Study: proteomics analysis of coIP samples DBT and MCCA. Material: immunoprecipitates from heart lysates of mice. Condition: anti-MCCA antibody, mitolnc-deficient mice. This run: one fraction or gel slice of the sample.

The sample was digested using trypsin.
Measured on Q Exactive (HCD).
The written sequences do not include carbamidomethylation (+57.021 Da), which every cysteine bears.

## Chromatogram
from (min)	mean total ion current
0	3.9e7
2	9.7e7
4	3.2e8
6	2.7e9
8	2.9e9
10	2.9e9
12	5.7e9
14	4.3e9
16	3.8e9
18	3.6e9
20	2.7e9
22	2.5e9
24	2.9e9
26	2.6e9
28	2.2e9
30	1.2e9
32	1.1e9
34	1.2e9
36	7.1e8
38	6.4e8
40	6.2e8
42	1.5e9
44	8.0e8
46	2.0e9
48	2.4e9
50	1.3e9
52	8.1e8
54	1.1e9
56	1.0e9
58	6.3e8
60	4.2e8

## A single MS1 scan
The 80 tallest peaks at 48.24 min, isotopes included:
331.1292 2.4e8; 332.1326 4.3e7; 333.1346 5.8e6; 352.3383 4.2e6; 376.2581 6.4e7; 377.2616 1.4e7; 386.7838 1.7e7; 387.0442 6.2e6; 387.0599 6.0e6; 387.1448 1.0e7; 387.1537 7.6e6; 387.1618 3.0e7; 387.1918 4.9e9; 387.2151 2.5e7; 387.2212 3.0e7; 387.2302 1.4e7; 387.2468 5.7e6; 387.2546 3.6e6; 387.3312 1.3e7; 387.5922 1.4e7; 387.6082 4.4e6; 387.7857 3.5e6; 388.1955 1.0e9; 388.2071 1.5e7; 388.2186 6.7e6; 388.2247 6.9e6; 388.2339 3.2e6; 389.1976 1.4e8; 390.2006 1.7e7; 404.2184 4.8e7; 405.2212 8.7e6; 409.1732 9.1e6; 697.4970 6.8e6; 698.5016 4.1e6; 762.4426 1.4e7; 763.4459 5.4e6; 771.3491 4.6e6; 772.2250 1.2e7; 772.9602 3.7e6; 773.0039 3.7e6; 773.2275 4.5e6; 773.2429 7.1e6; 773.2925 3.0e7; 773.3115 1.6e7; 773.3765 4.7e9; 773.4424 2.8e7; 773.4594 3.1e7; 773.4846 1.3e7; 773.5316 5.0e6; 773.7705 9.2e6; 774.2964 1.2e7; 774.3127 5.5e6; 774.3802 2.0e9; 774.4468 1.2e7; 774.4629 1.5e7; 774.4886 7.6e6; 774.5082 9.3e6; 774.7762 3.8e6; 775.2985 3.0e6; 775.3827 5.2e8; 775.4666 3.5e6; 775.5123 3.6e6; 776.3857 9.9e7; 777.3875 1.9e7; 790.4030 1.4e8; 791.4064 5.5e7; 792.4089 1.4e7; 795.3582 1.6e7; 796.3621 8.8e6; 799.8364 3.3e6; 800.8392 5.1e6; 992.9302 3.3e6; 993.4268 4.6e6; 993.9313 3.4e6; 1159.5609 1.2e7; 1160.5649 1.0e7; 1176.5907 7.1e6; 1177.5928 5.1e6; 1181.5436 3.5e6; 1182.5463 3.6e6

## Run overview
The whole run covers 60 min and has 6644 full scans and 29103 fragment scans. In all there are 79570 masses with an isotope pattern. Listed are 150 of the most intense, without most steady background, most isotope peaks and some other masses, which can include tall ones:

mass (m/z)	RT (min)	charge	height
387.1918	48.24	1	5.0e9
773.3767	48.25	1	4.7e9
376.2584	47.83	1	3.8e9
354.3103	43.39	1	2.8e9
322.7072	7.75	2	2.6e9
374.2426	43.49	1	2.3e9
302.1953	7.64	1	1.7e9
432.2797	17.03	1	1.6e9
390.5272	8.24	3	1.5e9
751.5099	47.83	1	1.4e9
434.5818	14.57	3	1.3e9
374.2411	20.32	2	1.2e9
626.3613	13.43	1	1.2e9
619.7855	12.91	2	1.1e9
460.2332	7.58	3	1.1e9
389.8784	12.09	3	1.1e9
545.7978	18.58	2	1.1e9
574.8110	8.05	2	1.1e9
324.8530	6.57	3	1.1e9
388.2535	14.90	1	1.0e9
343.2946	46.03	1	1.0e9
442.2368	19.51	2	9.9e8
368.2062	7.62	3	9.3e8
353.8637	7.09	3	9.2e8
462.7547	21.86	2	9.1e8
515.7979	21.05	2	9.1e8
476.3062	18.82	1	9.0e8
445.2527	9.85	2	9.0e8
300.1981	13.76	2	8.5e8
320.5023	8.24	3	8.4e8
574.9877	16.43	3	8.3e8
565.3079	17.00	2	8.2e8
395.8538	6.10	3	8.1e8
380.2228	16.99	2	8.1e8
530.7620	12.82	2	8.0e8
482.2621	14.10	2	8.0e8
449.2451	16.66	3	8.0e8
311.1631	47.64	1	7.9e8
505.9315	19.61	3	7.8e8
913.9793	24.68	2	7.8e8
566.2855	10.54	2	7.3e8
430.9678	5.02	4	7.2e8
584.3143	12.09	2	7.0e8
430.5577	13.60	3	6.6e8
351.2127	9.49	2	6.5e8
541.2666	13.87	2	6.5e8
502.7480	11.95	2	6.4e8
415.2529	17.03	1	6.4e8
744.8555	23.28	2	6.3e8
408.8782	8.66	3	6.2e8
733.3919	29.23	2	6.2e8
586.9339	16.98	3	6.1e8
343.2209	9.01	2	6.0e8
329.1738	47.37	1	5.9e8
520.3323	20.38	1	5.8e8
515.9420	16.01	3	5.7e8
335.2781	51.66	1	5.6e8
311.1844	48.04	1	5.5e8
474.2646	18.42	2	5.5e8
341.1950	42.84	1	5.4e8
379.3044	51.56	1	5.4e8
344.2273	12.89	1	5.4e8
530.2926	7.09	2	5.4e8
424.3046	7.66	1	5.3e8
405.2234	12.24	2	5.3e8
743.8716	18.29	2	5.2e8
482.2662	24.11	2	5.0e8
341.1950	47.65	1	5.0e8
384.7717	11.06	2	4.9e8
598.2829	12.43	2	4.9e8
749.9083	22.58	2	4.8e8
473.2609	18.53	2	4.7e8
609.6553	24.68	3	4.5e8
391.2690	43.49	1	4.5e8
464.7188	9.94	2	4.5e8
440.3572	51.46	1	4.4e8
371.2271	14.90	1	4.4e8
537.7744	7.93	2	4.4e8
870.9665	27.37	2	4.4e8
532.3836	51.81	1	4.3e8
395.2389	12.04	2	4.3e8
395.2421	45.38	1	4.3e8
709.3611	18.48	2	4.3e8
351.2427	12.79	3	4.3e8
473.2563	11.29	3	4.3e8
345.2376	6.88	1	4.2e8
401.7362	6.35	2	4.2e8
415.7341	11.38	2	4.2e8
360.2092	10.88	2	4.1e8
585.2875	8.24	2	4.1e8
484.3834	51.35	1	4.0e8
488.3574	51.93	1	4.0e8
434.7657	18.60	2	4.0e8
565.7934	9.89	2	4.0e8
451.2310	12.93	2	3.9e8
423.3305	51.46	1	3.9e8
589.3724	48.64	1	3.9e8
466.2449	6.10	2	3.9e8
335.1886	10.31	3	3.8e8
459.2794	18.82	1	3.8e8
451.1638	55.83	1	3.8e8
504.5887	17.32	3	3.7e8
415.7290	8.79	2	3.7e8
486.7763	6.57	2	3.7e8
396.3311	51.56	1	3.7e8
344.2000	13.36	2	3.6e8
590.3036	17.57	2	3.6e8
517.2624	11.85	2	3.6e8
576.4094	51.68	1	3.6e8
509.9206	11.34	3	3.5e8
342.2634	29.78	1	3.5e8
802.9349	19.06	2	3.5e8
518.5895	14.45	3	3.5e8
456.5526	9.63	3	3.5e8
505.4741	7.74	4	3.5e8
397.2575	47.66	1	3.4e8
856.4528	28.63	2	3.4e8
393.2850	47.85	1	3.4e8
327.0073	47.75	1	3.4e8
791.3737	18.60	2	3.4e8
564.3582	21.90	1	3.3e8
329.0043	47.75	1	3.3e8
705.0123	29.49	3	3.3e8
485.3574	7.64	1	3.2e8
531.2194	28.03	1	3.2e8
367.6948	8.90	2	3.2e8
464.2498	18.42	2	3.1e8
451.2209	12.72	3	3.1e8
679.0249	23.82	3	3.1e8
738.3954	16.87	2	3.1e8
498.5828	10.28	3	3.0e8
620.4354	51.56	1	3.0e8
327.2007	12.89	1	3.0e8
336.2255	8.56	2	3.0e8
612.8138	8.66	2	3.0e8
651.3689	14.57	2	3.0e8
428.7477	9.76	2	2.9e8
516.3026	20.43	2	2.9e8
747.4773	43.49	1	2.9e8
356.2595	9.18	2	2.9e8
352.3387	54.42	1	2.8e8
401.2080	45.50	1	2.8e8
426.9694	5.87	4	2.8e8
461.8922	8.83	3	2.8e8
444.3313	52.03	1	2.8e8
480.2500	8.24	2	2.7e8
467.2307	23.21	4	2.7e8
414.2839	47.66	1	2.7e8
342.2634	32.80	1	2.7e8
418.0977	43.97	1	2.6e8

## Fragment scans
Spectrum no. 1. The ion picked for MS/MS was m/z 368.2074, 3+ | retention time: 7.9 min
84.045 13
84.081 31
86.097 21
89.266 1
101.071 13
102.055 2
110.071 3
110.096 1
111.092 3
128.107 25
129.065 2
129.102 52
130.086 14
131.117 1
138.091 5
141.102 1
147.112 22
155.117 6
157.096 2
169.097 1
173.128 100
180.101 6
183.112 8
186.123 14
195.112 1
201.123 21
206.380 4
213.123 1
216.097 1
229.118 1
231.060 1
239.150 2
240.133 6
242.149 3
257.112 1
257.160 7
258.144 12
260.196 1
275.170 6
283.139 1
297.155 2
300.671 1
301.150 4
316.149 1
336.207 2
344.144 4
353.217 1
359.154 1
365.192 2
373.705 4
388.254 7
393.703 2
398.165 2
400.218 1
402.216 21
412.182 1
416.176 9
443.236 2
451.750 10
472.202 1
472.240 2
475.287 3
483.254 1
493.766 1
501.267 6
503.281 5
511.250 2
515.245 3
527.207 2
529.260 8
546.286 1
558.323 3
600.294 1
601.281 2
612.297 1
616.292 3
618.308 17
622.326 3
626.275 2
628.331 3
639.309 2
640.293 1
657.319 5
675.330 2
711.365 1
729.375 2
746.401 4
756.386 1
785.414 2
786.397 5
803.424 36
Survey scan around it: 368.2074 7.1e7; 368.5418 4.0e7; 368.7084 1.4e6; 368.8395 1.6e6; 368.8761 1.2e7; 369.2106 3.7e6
Interpretation: VTVGKDDIQK
P(correct): 0.99
Peaks accounted for:
  84.045 imm(Q-NH3)
  84.081 imm(K-NH3)
  86.097 imm(L/I)
  101.071 imm(Q)
  129.102 y1-H2O+
  130.086 y1-NH3+
  138.091 y2++
  147.112 y1+
  157.096 VG internal
  173.128 a2+
  183.112 b2-H2O+
  186.123 GK internal
  201.123 b2+
  229.118 DI internal
  231.060 DD internal
  242.149 IQ internal
  257.160 y2-H2O+
  258.144 y2-NH3+
  275.170 y2+
  300.671 b6++
  301.150 GKD internal
  344.144 DDI internal
  359.154 KDD internal
  365.192 y6-NH3++
  373.705 y6++
  388.254 y3+
  393.703 y7-NH3++
  400.218 VGKD internal
  402.216 y7++
  416.176 GKDD internal
  443.236 y8-NH3++
  451.750 y8++
  472.202 DDIQ internal
  472.240 KDDI internal
  503.281 y4+
  600.294 y5-H2O+
  601.281 y5-NH3+
  618.308 y5+
  729.375 y6-NH3+
  746.401 y6+
  785.414 y7-H2O+
  786.397 y7-NH3+
  803.424 y7+

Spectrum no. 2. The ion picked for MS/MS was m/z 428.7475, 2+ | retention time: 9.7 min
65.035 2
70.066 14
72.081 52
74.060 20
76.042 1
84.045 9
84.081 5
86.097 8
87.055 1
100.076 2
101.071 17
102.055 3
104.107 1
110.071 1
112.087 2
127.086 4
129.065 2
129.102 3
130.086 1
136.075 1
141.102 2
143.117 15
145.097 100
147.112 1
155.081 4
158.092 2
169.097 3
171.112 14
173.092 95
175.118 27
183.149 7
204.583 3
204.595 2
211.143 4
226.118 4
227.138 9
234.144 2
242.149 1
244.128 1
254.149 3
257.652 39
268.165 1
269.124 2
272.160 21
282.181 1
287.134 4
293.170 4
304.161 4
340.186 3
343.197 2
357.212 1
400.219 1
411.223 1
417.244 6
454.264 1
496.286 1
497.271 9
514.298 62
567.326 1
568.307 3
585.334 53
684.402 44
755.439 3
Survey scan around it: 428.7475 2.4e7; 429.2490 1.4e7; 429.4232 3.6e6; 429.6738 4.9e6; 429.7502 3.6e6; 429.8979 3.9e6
Interpretation: TAVAPIER
P(correct): 0.99
Peaks accounted for:
  70.066 imm(P)
  72.081 imm(V)
  74.060 a1+
  84.045 imm(E-H2O)
  86.097 imm(L/I)
  102.055 imm(E)
  112.087 imm(R-NH3)
  141.102 AP-CO internal
  143.117 AV-CO internal
  145.097 a2+
  155.081 b2-H2O+
  158.092 y1-NH3+
  169.097 AP internal
  171.112 AV internal
  173.092 b2+
  175.118 y1+
  183.149 PI-CO internal
  211.143 PI internal
  242.149 AVA internal
  254.149 b3-H2O+
  257.652 y4++
  268.165 VAP internal
  272.160 b3+
  282.181 API internal
  287.134 y2-NH3+
  293.170 y5++
  304.161 y2+
  340.186 PIE internal
  343.197 b4+
  400.219 y3-NH3+
  411.223 APIE internal
  417.244 y3+
  496.286 y4-H2O+
  497.271 y4-NH3+
  514.298 y4+
  567.326 y5-H2O+
  568.307 y5-NH3+
  585.334 y5+
  684.402 y6+
  755.439 y7+

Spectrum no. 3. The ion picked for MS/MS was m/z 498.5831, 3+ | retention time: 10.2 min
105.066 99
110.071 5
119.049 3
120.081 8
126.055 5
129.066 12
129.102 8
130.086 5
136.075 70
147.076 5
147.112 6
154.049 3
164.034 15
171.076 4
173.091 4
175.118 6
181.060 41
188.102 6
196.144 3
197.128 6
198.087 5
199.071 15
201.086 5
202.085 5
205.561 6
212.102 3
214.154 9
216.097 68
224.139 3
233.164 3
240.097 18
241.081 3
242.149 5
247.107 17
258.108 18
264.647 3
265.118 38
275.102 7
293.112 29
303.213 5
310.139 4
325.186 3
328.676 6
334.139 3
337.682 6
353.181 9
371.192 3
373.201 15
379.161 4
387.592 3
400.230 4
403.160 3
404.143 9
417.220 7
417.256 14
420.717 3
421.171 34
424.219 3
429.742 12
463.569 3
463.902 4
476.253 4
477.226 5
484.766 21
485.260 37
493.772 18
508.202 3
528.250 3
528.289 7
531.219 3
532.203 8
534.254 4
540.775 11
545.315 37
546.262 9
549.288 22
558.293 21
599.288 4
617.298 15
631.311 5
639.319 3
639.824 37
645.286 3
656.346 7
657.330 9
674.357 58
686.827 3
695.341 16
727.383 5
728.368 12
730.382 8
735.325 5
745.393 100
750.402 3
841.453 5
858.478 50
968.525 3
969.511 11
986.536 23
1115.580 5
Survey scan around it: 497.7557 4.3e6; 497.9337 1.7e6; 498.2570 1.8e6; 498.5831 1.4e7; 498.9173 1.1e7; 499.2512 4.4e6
Interpretation: SQYEQLAEQNRK
P(correct): 0.99
Peaks accounted for:
  129.102 y1-H2O+
  130.086 y1-NH3+
  136.075 imm(Y)
  147.112 y1+
  173.091 AE-CO internal
  188.102 a2+
  198.087 b2-H2O+
  199.071 b2-NH3+
  201.086 AE internal
  214.154 QL-CO internal
  216.097 b2+
  240.097 EQ-H2O internal
  242.149 QL internal
  258.108 EQ internal
  264.647 y4-NH3++
  265.118 YE-CO internal
  275.102 YE-H2O internal
  293.112 YE internal
  303.213 y2+
  328.676 y5-H2O++
  337.682 y5++
  353.181 EQL-H2O internal
  371.192 EQL internal
  373.201 y6++
  379.161 b3+
  400.230 y3-NH3+
  403.160 QYE-H2O internal
  417.256 y3+
  421.171 QYE internal
  429.742 y7++
  484.766 y8-H2O++
  485.260 y8-NH3++
  493.772 y8++
  508.202 b4+
  528.250 EQNR internal
  528.289 y4-NH3+
  534.254 YEQL internal
  545.315 y4+
  549.288 y9-H2O++
  558.293 y9++
  631.311 y10-NH3++
  639.824 y10++
  656.346 y5-H2O+
  657.330 y5-NH3+
  674.357 y5+
  695.341 y11-NH3++
  727.383 y6-H2O+
  728.368 y6-NH3+
  745.393 y6+
  841.453 y7-NH3+
  858.478 y7+
  968.525 y8-H2O+
  969.511 y8-NH3+
  986.536 y8+
  1115.580 y9+

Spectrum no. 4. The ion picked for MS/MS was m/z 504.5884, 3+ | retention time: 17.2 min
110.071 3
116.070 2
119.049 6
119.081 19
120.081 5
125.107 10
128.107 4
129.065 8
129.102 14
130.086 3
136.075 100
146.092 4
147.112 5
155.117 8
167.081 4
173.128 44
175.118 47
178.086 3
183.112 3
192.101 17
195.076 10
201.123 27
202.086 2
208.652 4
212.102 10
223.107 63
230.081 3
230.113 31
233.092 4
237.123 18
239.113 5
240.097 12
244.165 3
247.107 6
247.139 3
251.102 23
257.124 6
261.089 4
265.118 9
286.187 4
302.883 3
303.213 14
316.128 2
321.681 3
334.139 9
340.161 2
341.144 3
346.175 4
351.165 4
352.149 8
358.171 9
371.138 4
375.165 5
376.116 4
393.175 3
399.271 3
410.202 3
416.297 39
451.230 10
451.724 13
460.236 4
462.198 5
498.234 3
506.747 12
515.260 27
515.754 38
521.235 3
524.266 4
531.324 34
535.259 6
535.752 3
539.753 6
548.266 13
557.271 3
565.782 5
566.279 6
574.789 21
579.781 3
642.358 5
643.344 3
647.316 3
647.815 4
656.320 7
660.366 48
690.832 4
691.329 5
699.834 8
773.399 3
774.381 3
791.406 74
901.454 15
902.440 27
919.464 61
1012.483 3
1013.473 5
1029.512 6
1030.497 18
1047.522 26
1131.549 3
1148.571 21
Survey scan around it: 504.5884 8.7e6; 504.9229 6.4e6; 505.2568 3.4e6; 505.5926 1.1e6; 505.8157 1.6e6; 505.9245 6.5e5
Interpretation: LSYTQQMEDLKR
P(correct): 0.99
Peaks accounted for:
  136.075 imm(Y)
  173.128 a2+
  175.118 y1+
  183.112 b2-H2O+
  201.123 b2+
  208.652 y3++
  212.102 TQ-H2O internal
  223.107 SY-CO internal
  230.113 TQ internal
  233.092 SY-H2O internal
  237.123 YT-CO internal
  247.107 YT-H2O internal
  251.102 SY internal
  257.124 QQ internal
  261.089 ME internal
  265.118 YT internal
  286.187 y2-NH3+
  303.213 y2+
  321.681 y5-H2O++
  334.139 SYT-H2O internal
  340.161 TQQ-H2O internal
  346.175 b3-H2O+
  352.149 SYT internal
  358.171 TQQ internal
  375.165 YTQ-H2O internal
  376.116 MED internal
  393.175 YTQ internal
  399.271 y3-NH3+
  416.297 y3+
  451.230 y7-H2O++
  451.724 y7-NH3++
  460.236 y7++
  515.260 y8-H2O++
  515.754 y8-NH3++
  521.235 YTQQ internal
  524.266 y8++
  531.324 y4+
  565.782 y9-H2O++
  566.279 y9-NH3++
  574.789 y9++
  642.358 y5-H2O+
  643.344 y5-NH3+
  647.316 y10-H2O++
  647.815 y10-H2O++ 13C
  656.320 y10++
  660.366 y5+
  690.832 y11-H2O++
  691.329 y11-NH3++
  699.834 y11++
  773.399 y6-H2O+
  774.381 y6-NH3+
  791.406 y6+
  901.454 y7-H2O+
  902.440 y7-NH3+
  919.464 y7+
  1029.512 y8-H2O+
  1030.497 y8-NH3+
  1047.522 y8+
  1131.549 y9-NH3+
  1148.571 y9+

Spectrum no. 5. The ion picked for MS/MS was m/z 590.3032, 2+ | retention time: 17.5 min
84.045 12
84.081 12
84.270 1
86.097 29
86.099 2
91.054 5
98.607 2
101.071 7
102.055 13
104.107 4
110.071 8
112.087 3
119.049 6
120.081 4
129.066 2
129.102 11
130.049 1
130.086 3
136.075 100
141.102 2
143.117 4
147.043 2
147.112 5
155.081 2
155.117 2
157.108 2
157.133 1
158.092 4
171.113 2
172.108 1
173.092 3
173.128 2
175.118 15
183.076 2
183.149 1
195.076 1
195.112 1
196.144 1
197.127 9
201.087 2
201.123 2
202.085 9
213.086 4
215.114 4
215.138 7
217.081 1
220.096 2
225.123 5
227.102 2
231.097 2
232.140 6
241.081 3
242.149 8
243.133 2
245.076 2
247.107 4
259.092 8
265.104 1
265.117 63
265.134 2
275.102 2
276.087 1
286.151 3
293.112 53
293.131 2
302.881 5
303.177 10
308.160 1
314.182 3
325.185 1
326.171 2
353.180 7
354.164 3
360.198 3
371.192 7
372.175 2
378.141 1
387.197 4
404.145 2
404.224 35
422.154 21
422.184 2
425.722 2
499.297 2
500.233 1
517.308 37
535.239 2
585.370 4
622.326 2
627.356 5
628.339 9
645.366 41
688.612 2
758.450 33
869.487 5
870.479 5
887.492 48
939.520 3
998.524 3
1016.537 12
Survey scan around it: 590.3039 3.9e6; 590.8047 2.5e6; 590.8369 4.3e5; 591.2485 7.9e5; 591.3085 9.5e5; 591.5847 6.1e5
Interpretation: YEELQITAGR
P(correct): 0.99
Peaks accounted for:
  84.045 imm(E-H2O)
  86.097 imm(L/I)
  101.071 imm(Q)
  102.055 imm(E)
  112.087 imm(R-NH3)
  129.066 AG internal
  136.075 imm(Y)
  155.081 TA-H2O internal
  157.108 y1-H2O+
  158.092 y1-NH3+
  173.092 TA internal
  175.118 y1+
  197.127 IT-H2O internal
  215.114 y2-NH3+
  215.138 IT internal
  225.123 EL-H2O internal
  231.097 EE-CO internal
  232.140 y2+
  241.081 EE-H2O internal
  242.149 LQ internal
  243.133 EL internal
  259.092 EE internal
  265.117 a2+
  275.102 b2-H2O+
  286.151 y3-NH3+
  293.112 b2+
  303.177 y3+
  314.182 y6-H2O++
  353.180 ELQ-H2O internal
  354.164 EEL-H2O internal
  371.192 ELQ internal
  372.175 EEL internal
  387.197 y4-NH3+
  404.145 b3-H2O+
  404.224 y4+
  422.154 b3+
  499.297 y5-H2O+
  500.233 EELQ internal
  517.308 y5+
  535.239 b4+
  627.356 y6-H2O+
  628.339 y6-NH3+
  645.366 y6+
  758.450 y7+
  869.487 y8-H2O+
  887.492 y8+
  998.524 y9-H2O+
  1016.537 y9+

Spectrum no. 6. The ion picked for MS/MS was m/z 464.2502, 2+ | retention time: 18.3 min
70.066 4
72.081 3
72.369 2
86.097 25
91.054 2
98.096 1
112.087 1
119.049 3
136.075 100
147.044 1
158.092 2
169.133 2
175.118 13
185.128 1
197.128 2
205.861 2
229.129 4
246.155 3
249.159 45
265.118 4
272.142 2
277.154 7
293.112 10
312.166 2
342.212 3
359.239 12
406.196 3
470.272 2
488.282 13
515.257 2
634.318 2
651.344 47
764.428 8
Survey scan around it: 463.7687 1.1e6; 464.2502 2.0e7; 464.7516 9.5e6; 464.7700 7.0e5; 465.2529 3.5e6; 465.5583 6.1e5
Interpretation: YLYEIAR
P(correct): 0.99
Peaks accounted for:
  86.097 imm(L/I)
  112.087 imm(R-NH3)
  136.075 imm(Y)
  158.092 y1-NH3+
  175.118 y1+
  185.128 IA internal
  229.129 y2-NH3+
  246.155 y2+
  249.159 a2+
  265.118 YE-CO internal
  277.154 b2+
  293.112 YE internal
  342.212 y3-NH3+
  359.239 y3+
  406.196 LYE internal
  470.272 y4-H2O+
  488.282 y4+
  634.318 y5-NH3+
  651.344 y5+
  764.428 y6+

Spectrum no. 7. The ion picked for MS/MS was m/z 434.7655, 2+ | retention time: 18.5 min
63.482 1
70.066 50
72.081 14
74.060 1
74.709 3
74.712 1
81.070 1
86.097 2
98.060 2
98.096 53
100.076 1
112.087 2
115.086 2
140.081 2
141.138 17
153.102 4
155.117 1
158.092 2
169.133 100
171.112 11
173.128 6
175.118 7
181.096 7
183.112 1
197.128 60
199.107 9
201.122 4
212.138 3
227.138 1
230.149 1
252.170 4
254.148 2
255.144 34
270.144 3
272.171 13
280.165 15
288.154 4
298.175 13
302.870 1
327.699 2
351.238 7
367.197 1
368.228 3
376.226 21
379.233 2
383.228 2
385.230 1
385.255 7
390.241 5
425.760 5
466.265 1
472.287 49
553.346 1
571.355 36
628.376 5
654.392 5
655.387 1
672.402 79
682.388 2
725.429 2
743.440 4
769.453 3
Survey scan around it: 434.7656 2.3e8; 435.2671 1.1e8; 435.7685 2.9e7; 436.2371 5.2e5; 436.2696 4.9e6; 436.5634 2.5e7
Interpretation: (+26)-VATVSLPR
P(correct): 0.85
Other possibilities: another sequence or form, 0.15
Peaks accounted for:
  70.066 imm(P)
  72.081 imm(V)
  74.060 imm(T)
  86.097 imm(L/I)
  98.096 a1+
  112.087 imm(R-NH3)
  158.092 y1-NH3+
  169.133 a2+
  173.128 TV-CO internal
  175.118 y1+
  183.112 TV-H2O internal
  197.128 b2+
  201.122 TV internal
  255.144 y2-NH3+
  270.144 TVS-H2O internal
  272.171 y2+
  280.165 b3-H2O+
  288.154 TVS internal
  298.175 b3+
  327.699 y6-H2O++
  368.228 y3-NH3+
  379.233 b4-H2O+
  385.255 y3+
  425.760 precursor-H2O++
  466.265 b5-H2O+
  472.287 y4+
  553.346 y5-H2O+
  571.355 y5+
  654.392 y6-H2O+
  672.402 y6+
  725.429 y7-H2O+
  743.440 y7+

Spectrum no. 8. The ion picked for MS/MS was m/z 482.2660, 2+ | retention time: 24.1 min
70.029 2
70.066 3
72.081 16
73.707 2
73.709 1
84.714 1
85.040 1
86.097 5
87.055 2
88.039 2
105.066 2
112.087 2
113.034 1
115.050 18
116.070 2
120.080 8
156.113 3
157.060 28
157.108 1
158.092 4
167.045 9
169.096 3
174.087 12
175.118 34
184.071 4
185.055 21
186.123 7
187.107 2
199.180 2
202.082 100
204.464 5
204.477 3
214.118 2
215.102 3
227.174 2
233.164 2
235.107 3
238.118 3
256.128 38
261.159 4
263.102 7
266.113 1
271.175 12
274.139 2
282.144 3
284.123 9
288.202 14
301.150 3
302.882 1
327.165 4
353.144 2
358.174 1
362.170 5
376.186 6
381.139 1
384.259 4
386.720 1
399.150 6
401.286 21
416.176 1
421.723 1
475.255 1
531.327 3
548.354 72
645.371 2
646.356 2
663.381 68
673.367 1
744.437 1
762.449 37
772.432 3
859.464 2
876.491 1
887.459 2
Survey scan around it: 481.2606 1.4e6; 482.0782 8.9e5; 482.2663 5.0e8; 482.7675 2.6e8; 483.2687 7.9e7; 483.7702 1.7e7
Interpretation: SNVDFLLR
P(correct): 0.99
Peaks accounted for:
  72.081 imm(V)
  86.097 imm(L/I)
  87.055 imm(N)
  88.039 imm(D)
  112.087 imm(R-NH3)
  120.080 imm(F)
  157.108 y1-H2O+
  158.092 y1-NH3+
  174.087 a2+
  175.118 y1+
  184.071 b2-H2O+
  185.055 b2-NH3+
  186.123 NV-CO internal
  187.107 VD-CO internal
  199.180 LL-CO internal
  202.082 b2+
  214.118 NV internal
  215.102 VD internal
  227.174 LL internal
  233.164 FL-CO internal
  235.107 DF-CO internal
  261.159 FL internal
  263.102 DF internal
  271.175 y2-NH3+
  284.123 b3-NH3+
  288.202 y2+
  301.150 b3+
  362.170 VDF internal
  376.186 DFL internal
  384.259 y3-NH3+
  399.150 b4-NH3+
  401.286 y3+
  416.176 b4+
  475.255 VDFL internal
  531.327 y4-NH3+
  548.354 y4+
  645.371 y5-H2O+
  646.356 y5-NH3+
  663.381 y5+
  744.437 y6-H2O+
  762.449 y6+
  859.464 y7-NH3+
  876.491 y7+

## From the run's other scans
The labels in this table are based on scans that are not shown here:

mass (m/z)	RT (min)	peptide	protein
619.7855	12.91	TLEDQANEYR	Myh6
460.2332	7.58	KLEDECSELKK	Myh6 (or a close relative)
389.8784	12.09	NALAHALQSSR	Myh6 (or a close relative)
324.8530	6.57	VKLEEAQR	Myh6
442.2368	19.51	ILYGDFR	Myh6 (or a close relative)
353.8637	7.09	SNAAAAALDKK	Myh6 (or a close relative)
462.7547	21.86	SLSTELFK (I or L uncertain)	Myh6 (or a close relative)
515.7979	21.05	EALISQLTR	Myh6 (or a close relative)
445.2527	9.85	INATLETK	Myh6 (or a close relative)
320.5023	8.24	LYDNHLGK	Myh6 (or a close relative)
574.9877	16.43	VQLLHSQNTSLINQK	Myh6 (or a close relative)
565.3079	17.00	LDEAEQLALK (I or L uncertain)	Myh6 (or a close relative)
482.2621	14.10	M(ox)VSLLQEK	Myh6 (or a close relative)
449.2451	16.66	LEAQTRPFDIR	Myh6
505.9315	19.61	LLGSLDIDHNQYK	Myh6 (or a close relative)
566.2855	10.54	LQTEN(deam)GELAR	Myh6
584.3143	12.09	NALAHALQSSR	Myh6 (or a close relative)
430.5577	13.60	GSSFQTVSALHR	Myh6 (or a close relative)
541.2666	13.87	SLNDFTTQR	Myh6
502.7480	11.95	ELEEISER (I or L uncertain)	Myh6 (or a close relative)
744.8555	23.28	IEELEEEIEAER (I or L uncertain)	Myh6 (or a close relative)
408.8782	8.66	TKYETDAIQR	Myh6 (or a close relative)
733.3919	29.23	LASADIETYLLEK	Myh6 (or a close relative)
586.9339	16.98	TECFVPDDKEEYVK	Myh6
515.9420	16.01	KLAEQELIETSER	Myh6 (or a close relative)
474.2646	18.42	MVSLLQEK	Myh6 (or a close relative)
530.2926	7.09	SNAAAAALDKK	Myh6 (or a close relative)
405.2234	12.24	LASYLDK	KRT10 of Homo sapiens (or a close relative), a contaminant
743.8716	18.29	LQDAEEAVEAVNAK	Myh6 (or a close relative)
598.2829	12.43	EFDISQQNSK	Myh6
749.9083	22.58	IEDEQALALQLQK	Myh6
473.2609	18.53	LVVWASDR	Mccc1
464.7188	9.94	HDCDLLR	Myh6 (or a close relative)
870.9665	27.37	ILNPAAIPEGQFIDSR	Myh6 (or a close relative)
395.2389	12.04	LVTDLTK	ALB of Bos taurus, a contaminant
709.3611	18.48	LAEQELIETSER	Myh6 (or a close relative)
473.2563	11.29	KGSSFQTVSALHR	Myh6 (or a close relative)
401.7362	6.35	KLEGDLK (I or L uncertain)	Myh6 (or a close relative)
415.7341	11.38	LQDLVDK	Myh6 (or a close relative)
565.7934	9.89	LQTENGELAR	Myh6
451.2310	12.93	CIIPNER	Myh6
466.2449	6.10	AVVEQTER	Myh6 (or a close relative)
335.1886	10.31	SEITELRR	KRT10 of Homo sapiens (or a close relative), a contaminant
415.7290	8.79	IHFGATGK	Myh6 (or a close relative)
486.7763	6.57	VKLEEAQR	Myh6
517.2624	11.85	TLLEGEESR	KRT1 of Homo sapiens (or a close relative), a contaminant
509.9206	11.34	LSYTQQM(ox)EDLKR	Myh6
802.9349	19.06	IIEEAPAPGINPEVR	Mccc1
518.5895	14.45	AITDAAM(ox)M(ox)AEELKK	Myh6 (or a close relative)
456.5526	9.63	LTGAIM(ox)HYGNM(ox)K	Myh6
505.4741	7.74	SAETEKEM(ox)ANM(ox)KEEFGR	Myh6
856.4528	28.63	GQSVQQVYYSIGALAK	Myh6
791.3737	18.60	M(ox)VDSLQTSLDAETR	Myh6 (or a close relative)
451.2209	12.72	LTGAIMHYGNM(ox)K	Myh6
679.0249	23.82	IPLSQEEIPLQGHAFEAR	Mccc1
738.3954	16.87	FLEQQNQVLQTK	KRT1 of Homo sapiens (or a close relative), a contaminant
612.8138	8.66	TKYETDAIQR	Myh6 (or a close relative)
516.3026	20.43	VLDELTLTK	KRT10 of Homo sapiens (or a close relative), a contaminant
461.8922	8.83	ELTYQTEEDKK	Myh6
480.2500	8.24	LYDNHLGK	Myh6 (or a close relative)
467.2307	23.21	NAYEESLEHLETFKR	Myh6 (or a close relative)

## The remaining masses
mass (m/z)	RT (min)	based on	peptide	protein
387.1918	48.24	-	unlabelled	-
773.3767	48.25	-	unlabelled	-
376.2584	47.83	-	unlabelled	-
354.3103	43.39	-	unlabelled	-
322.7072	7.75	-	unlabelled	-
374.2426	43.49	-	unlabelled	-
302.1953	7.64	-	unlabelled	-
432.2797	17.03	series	probably a PEG-type polymer or detergent, one of a series with steps of C2H4O	-
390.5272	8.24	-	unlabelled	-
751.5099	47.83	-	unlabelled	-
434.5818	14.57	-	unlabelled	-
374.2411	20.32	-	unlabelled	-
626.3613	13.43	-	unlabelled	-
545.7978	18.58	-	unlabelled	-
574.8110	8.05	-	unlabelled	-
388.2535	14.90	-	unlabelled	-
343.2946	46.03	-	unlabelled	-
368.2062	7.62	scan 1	VTVGKDDIQK	Myh11
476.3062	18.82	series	probably a PEG-type polymer or detergent, one of a series with steps of C2H4O	-
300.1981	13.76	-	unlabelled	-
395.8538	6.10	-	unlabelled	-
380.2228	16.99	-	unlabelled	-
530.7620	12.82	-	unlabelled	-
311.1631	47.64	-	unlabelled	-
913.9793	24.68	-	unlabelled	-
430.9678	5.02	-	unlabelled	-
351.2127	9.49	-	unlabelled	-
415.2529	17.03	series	probably a PEG-type polymer or detergent, one of a series with steps of C2H4O	-
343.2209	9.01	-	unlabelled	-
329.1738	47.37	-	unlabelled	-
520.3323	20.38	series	probably a PEG-type polymer or detergent, one of a series with steps of C2H4O	-
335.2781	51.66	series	probably a PEG-type polymer or detergent, one of a series with steps of C2H4O	-
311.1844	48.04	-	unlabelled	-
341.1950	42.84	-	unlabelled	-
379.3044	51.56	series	probably a PEG-type polymer or detergent, one of a series with steps of C2H4O	-
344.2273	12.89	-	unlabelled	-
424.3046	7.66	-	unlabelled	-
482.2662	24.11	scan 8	SNVDFLLR	Mccc1
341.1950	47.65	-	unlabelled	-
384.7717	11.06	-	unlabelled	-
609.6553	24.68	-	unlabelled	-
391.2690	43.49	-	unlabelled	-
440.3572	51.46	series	probably a PEG-type polymer or detergent, one of a series with steps of C2H4O	-
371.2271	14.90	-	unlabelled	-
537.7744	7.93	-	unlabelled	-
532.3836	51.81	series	probably a PEG-type polymer or detergent, one of a series with steps of C2H4O	-
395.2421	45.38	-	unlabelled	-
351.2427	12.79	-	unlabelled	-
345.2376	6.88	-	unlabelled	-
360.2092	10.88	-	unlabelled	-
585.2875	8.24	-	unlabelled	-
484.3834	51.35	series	probably a PEG-type polymer or detergent, one of a series with steps of C2H4O	-
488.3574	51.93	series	probably a PEG-type polymer or detergent, one of a series with steps of C2H4O	-
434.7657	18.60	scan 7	(+26)-VATVSLPR	Trypsin (P00761) of Sus scrofa, a contaminant
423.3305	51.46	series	probably a PEG-type polymer or detergent, one of a series with steps of C2H4O	-
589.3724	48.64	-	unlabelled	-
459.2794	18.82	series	probably a PEG-type polymer or detergent, one of a series with steps of C2H4O	-
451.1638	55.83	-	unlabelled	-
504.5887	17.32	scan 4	LSYTQQMEDLKR	Myh6
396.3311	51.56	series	probably a PEG-type polymer or detergent, one of a series with steps of C2H4O	-
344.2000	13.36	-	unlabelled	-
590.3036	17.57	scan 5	YEELQITAGR	KRT1 of Homo sapiens (or a close relative), a contaminant
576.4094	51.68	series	probably a PEG-type polymer or detergent, one of a series with steps of C2H4O	-
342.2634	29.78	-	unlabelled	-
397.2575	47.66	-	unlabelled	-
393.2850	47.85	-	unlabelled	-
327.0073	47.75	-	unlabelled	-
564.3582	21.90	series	probably a PEG-type polymer or detergent, one of a series with steps of C2H4O	-
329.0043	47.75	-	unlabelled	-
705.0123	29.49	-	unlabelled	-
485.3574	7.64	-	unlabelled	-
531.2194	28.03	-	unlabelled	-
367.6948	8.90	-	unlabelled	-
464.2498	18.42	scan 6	YLYEIAR	ALB of Bos taurus, a contaminant
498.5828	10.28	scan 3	SQYEQLAEQNRK	KRT10 of Homo sapiens (or a close relative), a contaminant
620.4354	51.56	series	probably a PEG-type polymer or detergent, one of a series with steps of C2H4O	-
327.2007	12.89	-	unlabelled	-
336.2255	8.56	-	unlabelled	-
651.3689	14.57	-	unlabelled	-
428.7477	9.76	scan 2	TAVAPIER	Slc25a4 (or a close relative)
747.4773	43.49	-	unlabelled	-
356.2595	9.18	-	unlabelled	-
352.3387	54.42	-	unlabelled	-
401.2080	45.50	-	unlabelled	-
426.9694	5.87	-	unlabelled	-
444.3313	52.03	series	probably a PEG-type polymer or detergent, one of a series with steps of C2H4O	-
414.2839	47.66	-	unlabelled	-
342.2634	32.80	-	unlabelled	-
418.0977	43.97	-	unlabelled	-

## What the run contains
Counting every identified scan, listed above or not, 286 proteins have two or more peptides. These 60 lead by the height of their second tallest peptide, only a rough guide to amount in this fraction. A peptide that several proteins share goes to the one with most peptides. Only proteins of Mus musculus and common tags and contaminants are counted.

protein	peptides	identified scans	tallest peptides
Myosin-6 (Myh6, Q02566)	281	1562	1.5e9 1.1e9 1.1e9
Methylcrotonoyl-CoA carboxylase subunit alpha, mitochondrial (Mccc1, Q99MR8)	61	320	5.0e8 4.7e8 3.9e8
Keratin, type I cytoskeletal 10 (KRT10, P13645, Homo sapiens), a common contaminant	38	107	5.3e8 4.4e8 3.8e8
Keratin, type II cytoskeletal 1 (KRT1, P04264, Homo sapiens), a common contaminant	51	175	3.6e8 3.6e8 3.6e8
Albumin (ALB, P02769, Bos taurus), a common contaminant	58	164	4.3e8 3.3e8 3.1e8
ADP/ATP translocase 1 (Slc25a4, P48962)	25	63	3.4e8 2.9e8 1.5e8
ATP synthase F(1) complex subunit alpha, mitochondrial (Atp5f1a, Q03265)	37	87	2.1e8 2.0e8 1.7e8
ATP-dependent RNA helicase A (Dhx9, O70133)	76	217	1.8e8 1.8e8 1.8e8
Keratin, type II cytoskeletal 2 epidermal (KRT2, P35908, Homo sapiens), a common contaminant	38	85	1.8e8 1.8e8 1.6e8
Myosin-9 (Myh9, Q8VDD5)	169	409	2.4e8 1.3e8 1.3e8
Myosin-11 (Myh11, O08638)	121	246	9.3e8 1.2e8 9.5e7
Glycogen debranching enzyme (Agl, F8VPN4)	96	188	1.1e8 1.1e8 8.3e7
Sarcoplasmic/endoplasmic reticulum calcium ATPase 2 (Atp2a2, O55143)	49	137	1.1e8 9.6e7 9.5e7
Methylcrotonoyl-CoA carboxylase beta chain, mitochondrial (Mccc2, Q3ULD5)	32	68	1.0e8 9.0e7 4.9e7
Trypsin (P00761, Sus scrofa), a common contaminant	11	69	5.5e9 8.5e7 4.8e7
Keratin, type I cytoskeletal 9 (KRT9, P35527, Homo sapiens), a common contaminant	30	77	1.7e8 7.2e7 6.4e7
Immunoglobulin heavy constant gamma 2A (Ighg2a, P01865) (or a close relative)	13	49	8.3e7 7.1e7 4.0e7
Glyceraldehyde-3-phosphate dehydrogenase (Gapdh, P16858)	17	35	8.1e7 6.7e7 3.7e7
Actin, cytoplasmic 2 (Actg1, P63260) (or a close relative)	12	20	9.5e7 4.9e7 4.8e7
Actin, alpha cardiac muscle 1 (Actc1, P68033) (or a close relative)	6	10	6.1e7 4.7e7 1.7e7
ATP synthase F(1) complex catalytic subunit beta, mitochondrial (Atp5f1b, P56480)	23	45	4.6e7 4.5e7 3.9e7
Alpha-2-macroglobulin (A2M, Q7SIH1, Bos taurus), a common contaminant	56	78	4.2e7 4.1e7 3.7e7
Heterogeneous nuclear ribonucleoprotein U (Hnrnpu, Q8VEK3)	20	28	4.2e7 3.9e7 3.5e7
Trifunctional enzyme subunit alpha, mitochondrial (Hadha, Q8BMS1)	29	52	4.8e7 3.8e7 3.4e7
3-ketoacyl-CoA thiolase, mitochondrial (Acaa2, Q8BWT1)	17	30	3.9e7 3.8e7 3.3e7
Myomesin 2 (Myom2, Q14BI5)	73	103	4.1e7 3.7e7 3.5e7
Myosin-binding protein C, cardiac-type (Mybpc3, O70468)	68	106	4.6e7 3.6e7 3.2e7
Isocitrate dehydrogenase [NADP], mitochondrial (Idh2, P54071)	23	32	4.3e7 3.5e7 3.0e7
Collagen, type VI, alpha 3 (Col6a3, J3QQ16)	81	118	3.7e7 3.4e7 3.2e7
Hemoglobin subunit alpha (Hba, P01942)	7	10	4.7e7 3.4e7 1.8e7
Collagen alpha-1(VI) chain (Col6a1, Q04857)	18	32	3.5e7 3.2e7 2.6e7
Myomesin-1 (Myom1, Q62234)	60	82	3.4e7 3.0e7 2.9e7
Desmin (Des, P31001)	20	27	3.0e7 3.0e7 2.3e7
Alpha-1-antiproteinase (SERPINA1, P34955, Bos taurus), a common contaminant	17	23	3.3e7 2.9e7 2.7e7
Medium-chain specific acyl-CoA dehydrogenase, mitochondrial (Acadm, P45952)	13	15	2.8e7 2.8e7 1.7e7
Keratin, type II cytoskeletal 5 (KRT5, P13647, Homo sapiens), a common contaminant	14	20	2.9e7 2.7e7 7.6e6
Glycogen phosphorylase, brain form (Pygb, Q8CI94)	33	43	3.7e7 2.5e7 1.8e7
Sarcalumenin (Srl, Q7TQ48)	20	30	3.5e7 2.5e7 1.9e7
Heterogeneous nuclear ribonucleoprotein L (Hnrnpl, Q8R081)	20	25	2.5e7 2.5e7 2.5e7
ATP synthase F(1) complex subunit gamma, mitochondrial (Atp5f1c, Q91VR2)	11	18	2.5e7 2.5e7 1.6e7
Keratin, type I cytoskeletal 14 (KRT14, P02533, Homo sapiens), a common contaminant	20	26	2.5e7 2.4e7 2.4e7
Collagen alpha-2(VI) chain (Col6a2, Q02788)	17	25	2.5e7 2.3e7 2.1e7
Alpha-2-HS-glycoprotein (AHSG, P12763, Bos taurus), a common contaminant	7	11	2.5e7 2.3e7 1.6e7
Carnitine O-palmitoyltransferase 1, muscle isoform (Cpt1b, Q924X2)	21	29	2.2e7 1.9e7 1.4e7
Titin (Ttn, A2ASS6)	386	404	2.8e7 1.8e7 1.2e7
von Willebrand factor A domain-containing protein 8 (Vwa8, Q8CC88)	52	60	2.3e7 1.7e7 1.4e7
Spectrin beta chain, non-erythrocytic 1 (Sptbn1, Q62261)	69	81	2.4e7 1.6e7 1.5e7
Nidogen-1 (Nid1, P10493)	25	34	1.8e7 1.6e7 9.0e6
Nebulette (Nebl, B7ZCI2)	36	48	1.6e7 1.5e7 1.4e7
Heterogeneous nuclear ribonucleoprotein U-like protein 1 (Hnrnpul1, Q8VDM6)	23	29	1.6e7 1.5e7 1.5e7
Keratin, type II cytoskeletal 6A (KRT6A, P02538, Homo sapiens), a common contaminant	9	10	2.0e7 1.5e7 4.1e6
Elongation factor Tu, mitochondrial (Tufm, Q8BFR5)	18	21	3.0e7 1.4e7 1.3e7
Solute carrier family 25 member 3 (Slc25a3, Q8VEM8)	8	10	2.7e7 1.4e7 6.2e6
Vinculin (Vcl, Q64727)	26	30	1.4e7 1.3e7 1.3e7
ATP-dependent 6-phosphofructokinase, muscle type (Pfkm, P47857)	16	20	1.4e7 1.3e7 1.1e7
Myosin-10 (Myh10, Q61879)	47	51	1.3e7 1.2e7 9.0e6
Stress-70 protein, mitochondrial (Hspa9, P38647)	24	30	1.4e7 1.2e7 1.2e7
SEC24 homolog C, COPII coat complex component (Sec24c, G3X972)	17	27	1.6e7 1.2e7 1.1e7
Trifunctional enzyme subunit beta, mitochondrial (Hadhb, Q99JY0)	17	21	1.5e7 1.2e7 1.2e7
Beta-globin (Hbb-bs, A8DUK4)	9	14	1.7e7 1.2e7 1.1e7

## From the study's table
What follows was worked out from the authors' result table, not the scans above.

Proteins co-immunoprecipitated with MCCA (Mccc1) from hearts of mitolnc-deficient mice

MCCA (gene Mccc1) is the biotin-containing alpha subunit of mitochondrial 3-methylcrotonyl-CoA carboxylase, an enzyme further down the leucine breakdown pathway than the branched-chain ketoacid dehydrogenase complex. Heart lysates from mice lacking the mitochondrial long non-coding RNA mitolnc were immunoprecipitated with an anti-MCCA antibody or control IgG. Bound proteins were identified by label-free mass spectrometry.

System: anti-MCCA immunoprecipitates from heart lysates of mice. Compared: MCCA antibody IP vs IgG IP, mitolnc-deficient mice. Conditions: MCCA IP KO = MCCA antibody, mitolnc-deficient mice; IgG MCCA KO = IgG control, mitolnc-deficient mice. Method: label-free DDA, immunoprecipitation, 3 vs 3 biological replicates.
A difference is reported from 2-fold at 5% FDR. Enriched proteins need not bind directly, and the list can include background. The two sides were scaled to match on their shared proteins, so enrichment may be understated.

Of 626 proteins compared, 4 were enriched.

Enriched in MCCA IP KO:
Mccc1: 280x, 3/3 agree; Mccc2: 280x, 3/3 agree; Mdh1: 9.7x, 3/3 agree.

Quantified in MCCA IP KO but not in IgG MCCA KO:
Rap2c: 3/3 replicates.

The bait co-purifies with its partner MCCC2, the beta subunit of 3-methylcrotonyl-CoA carboxylase, at similar enrichment, as expected for the assembled enzyme.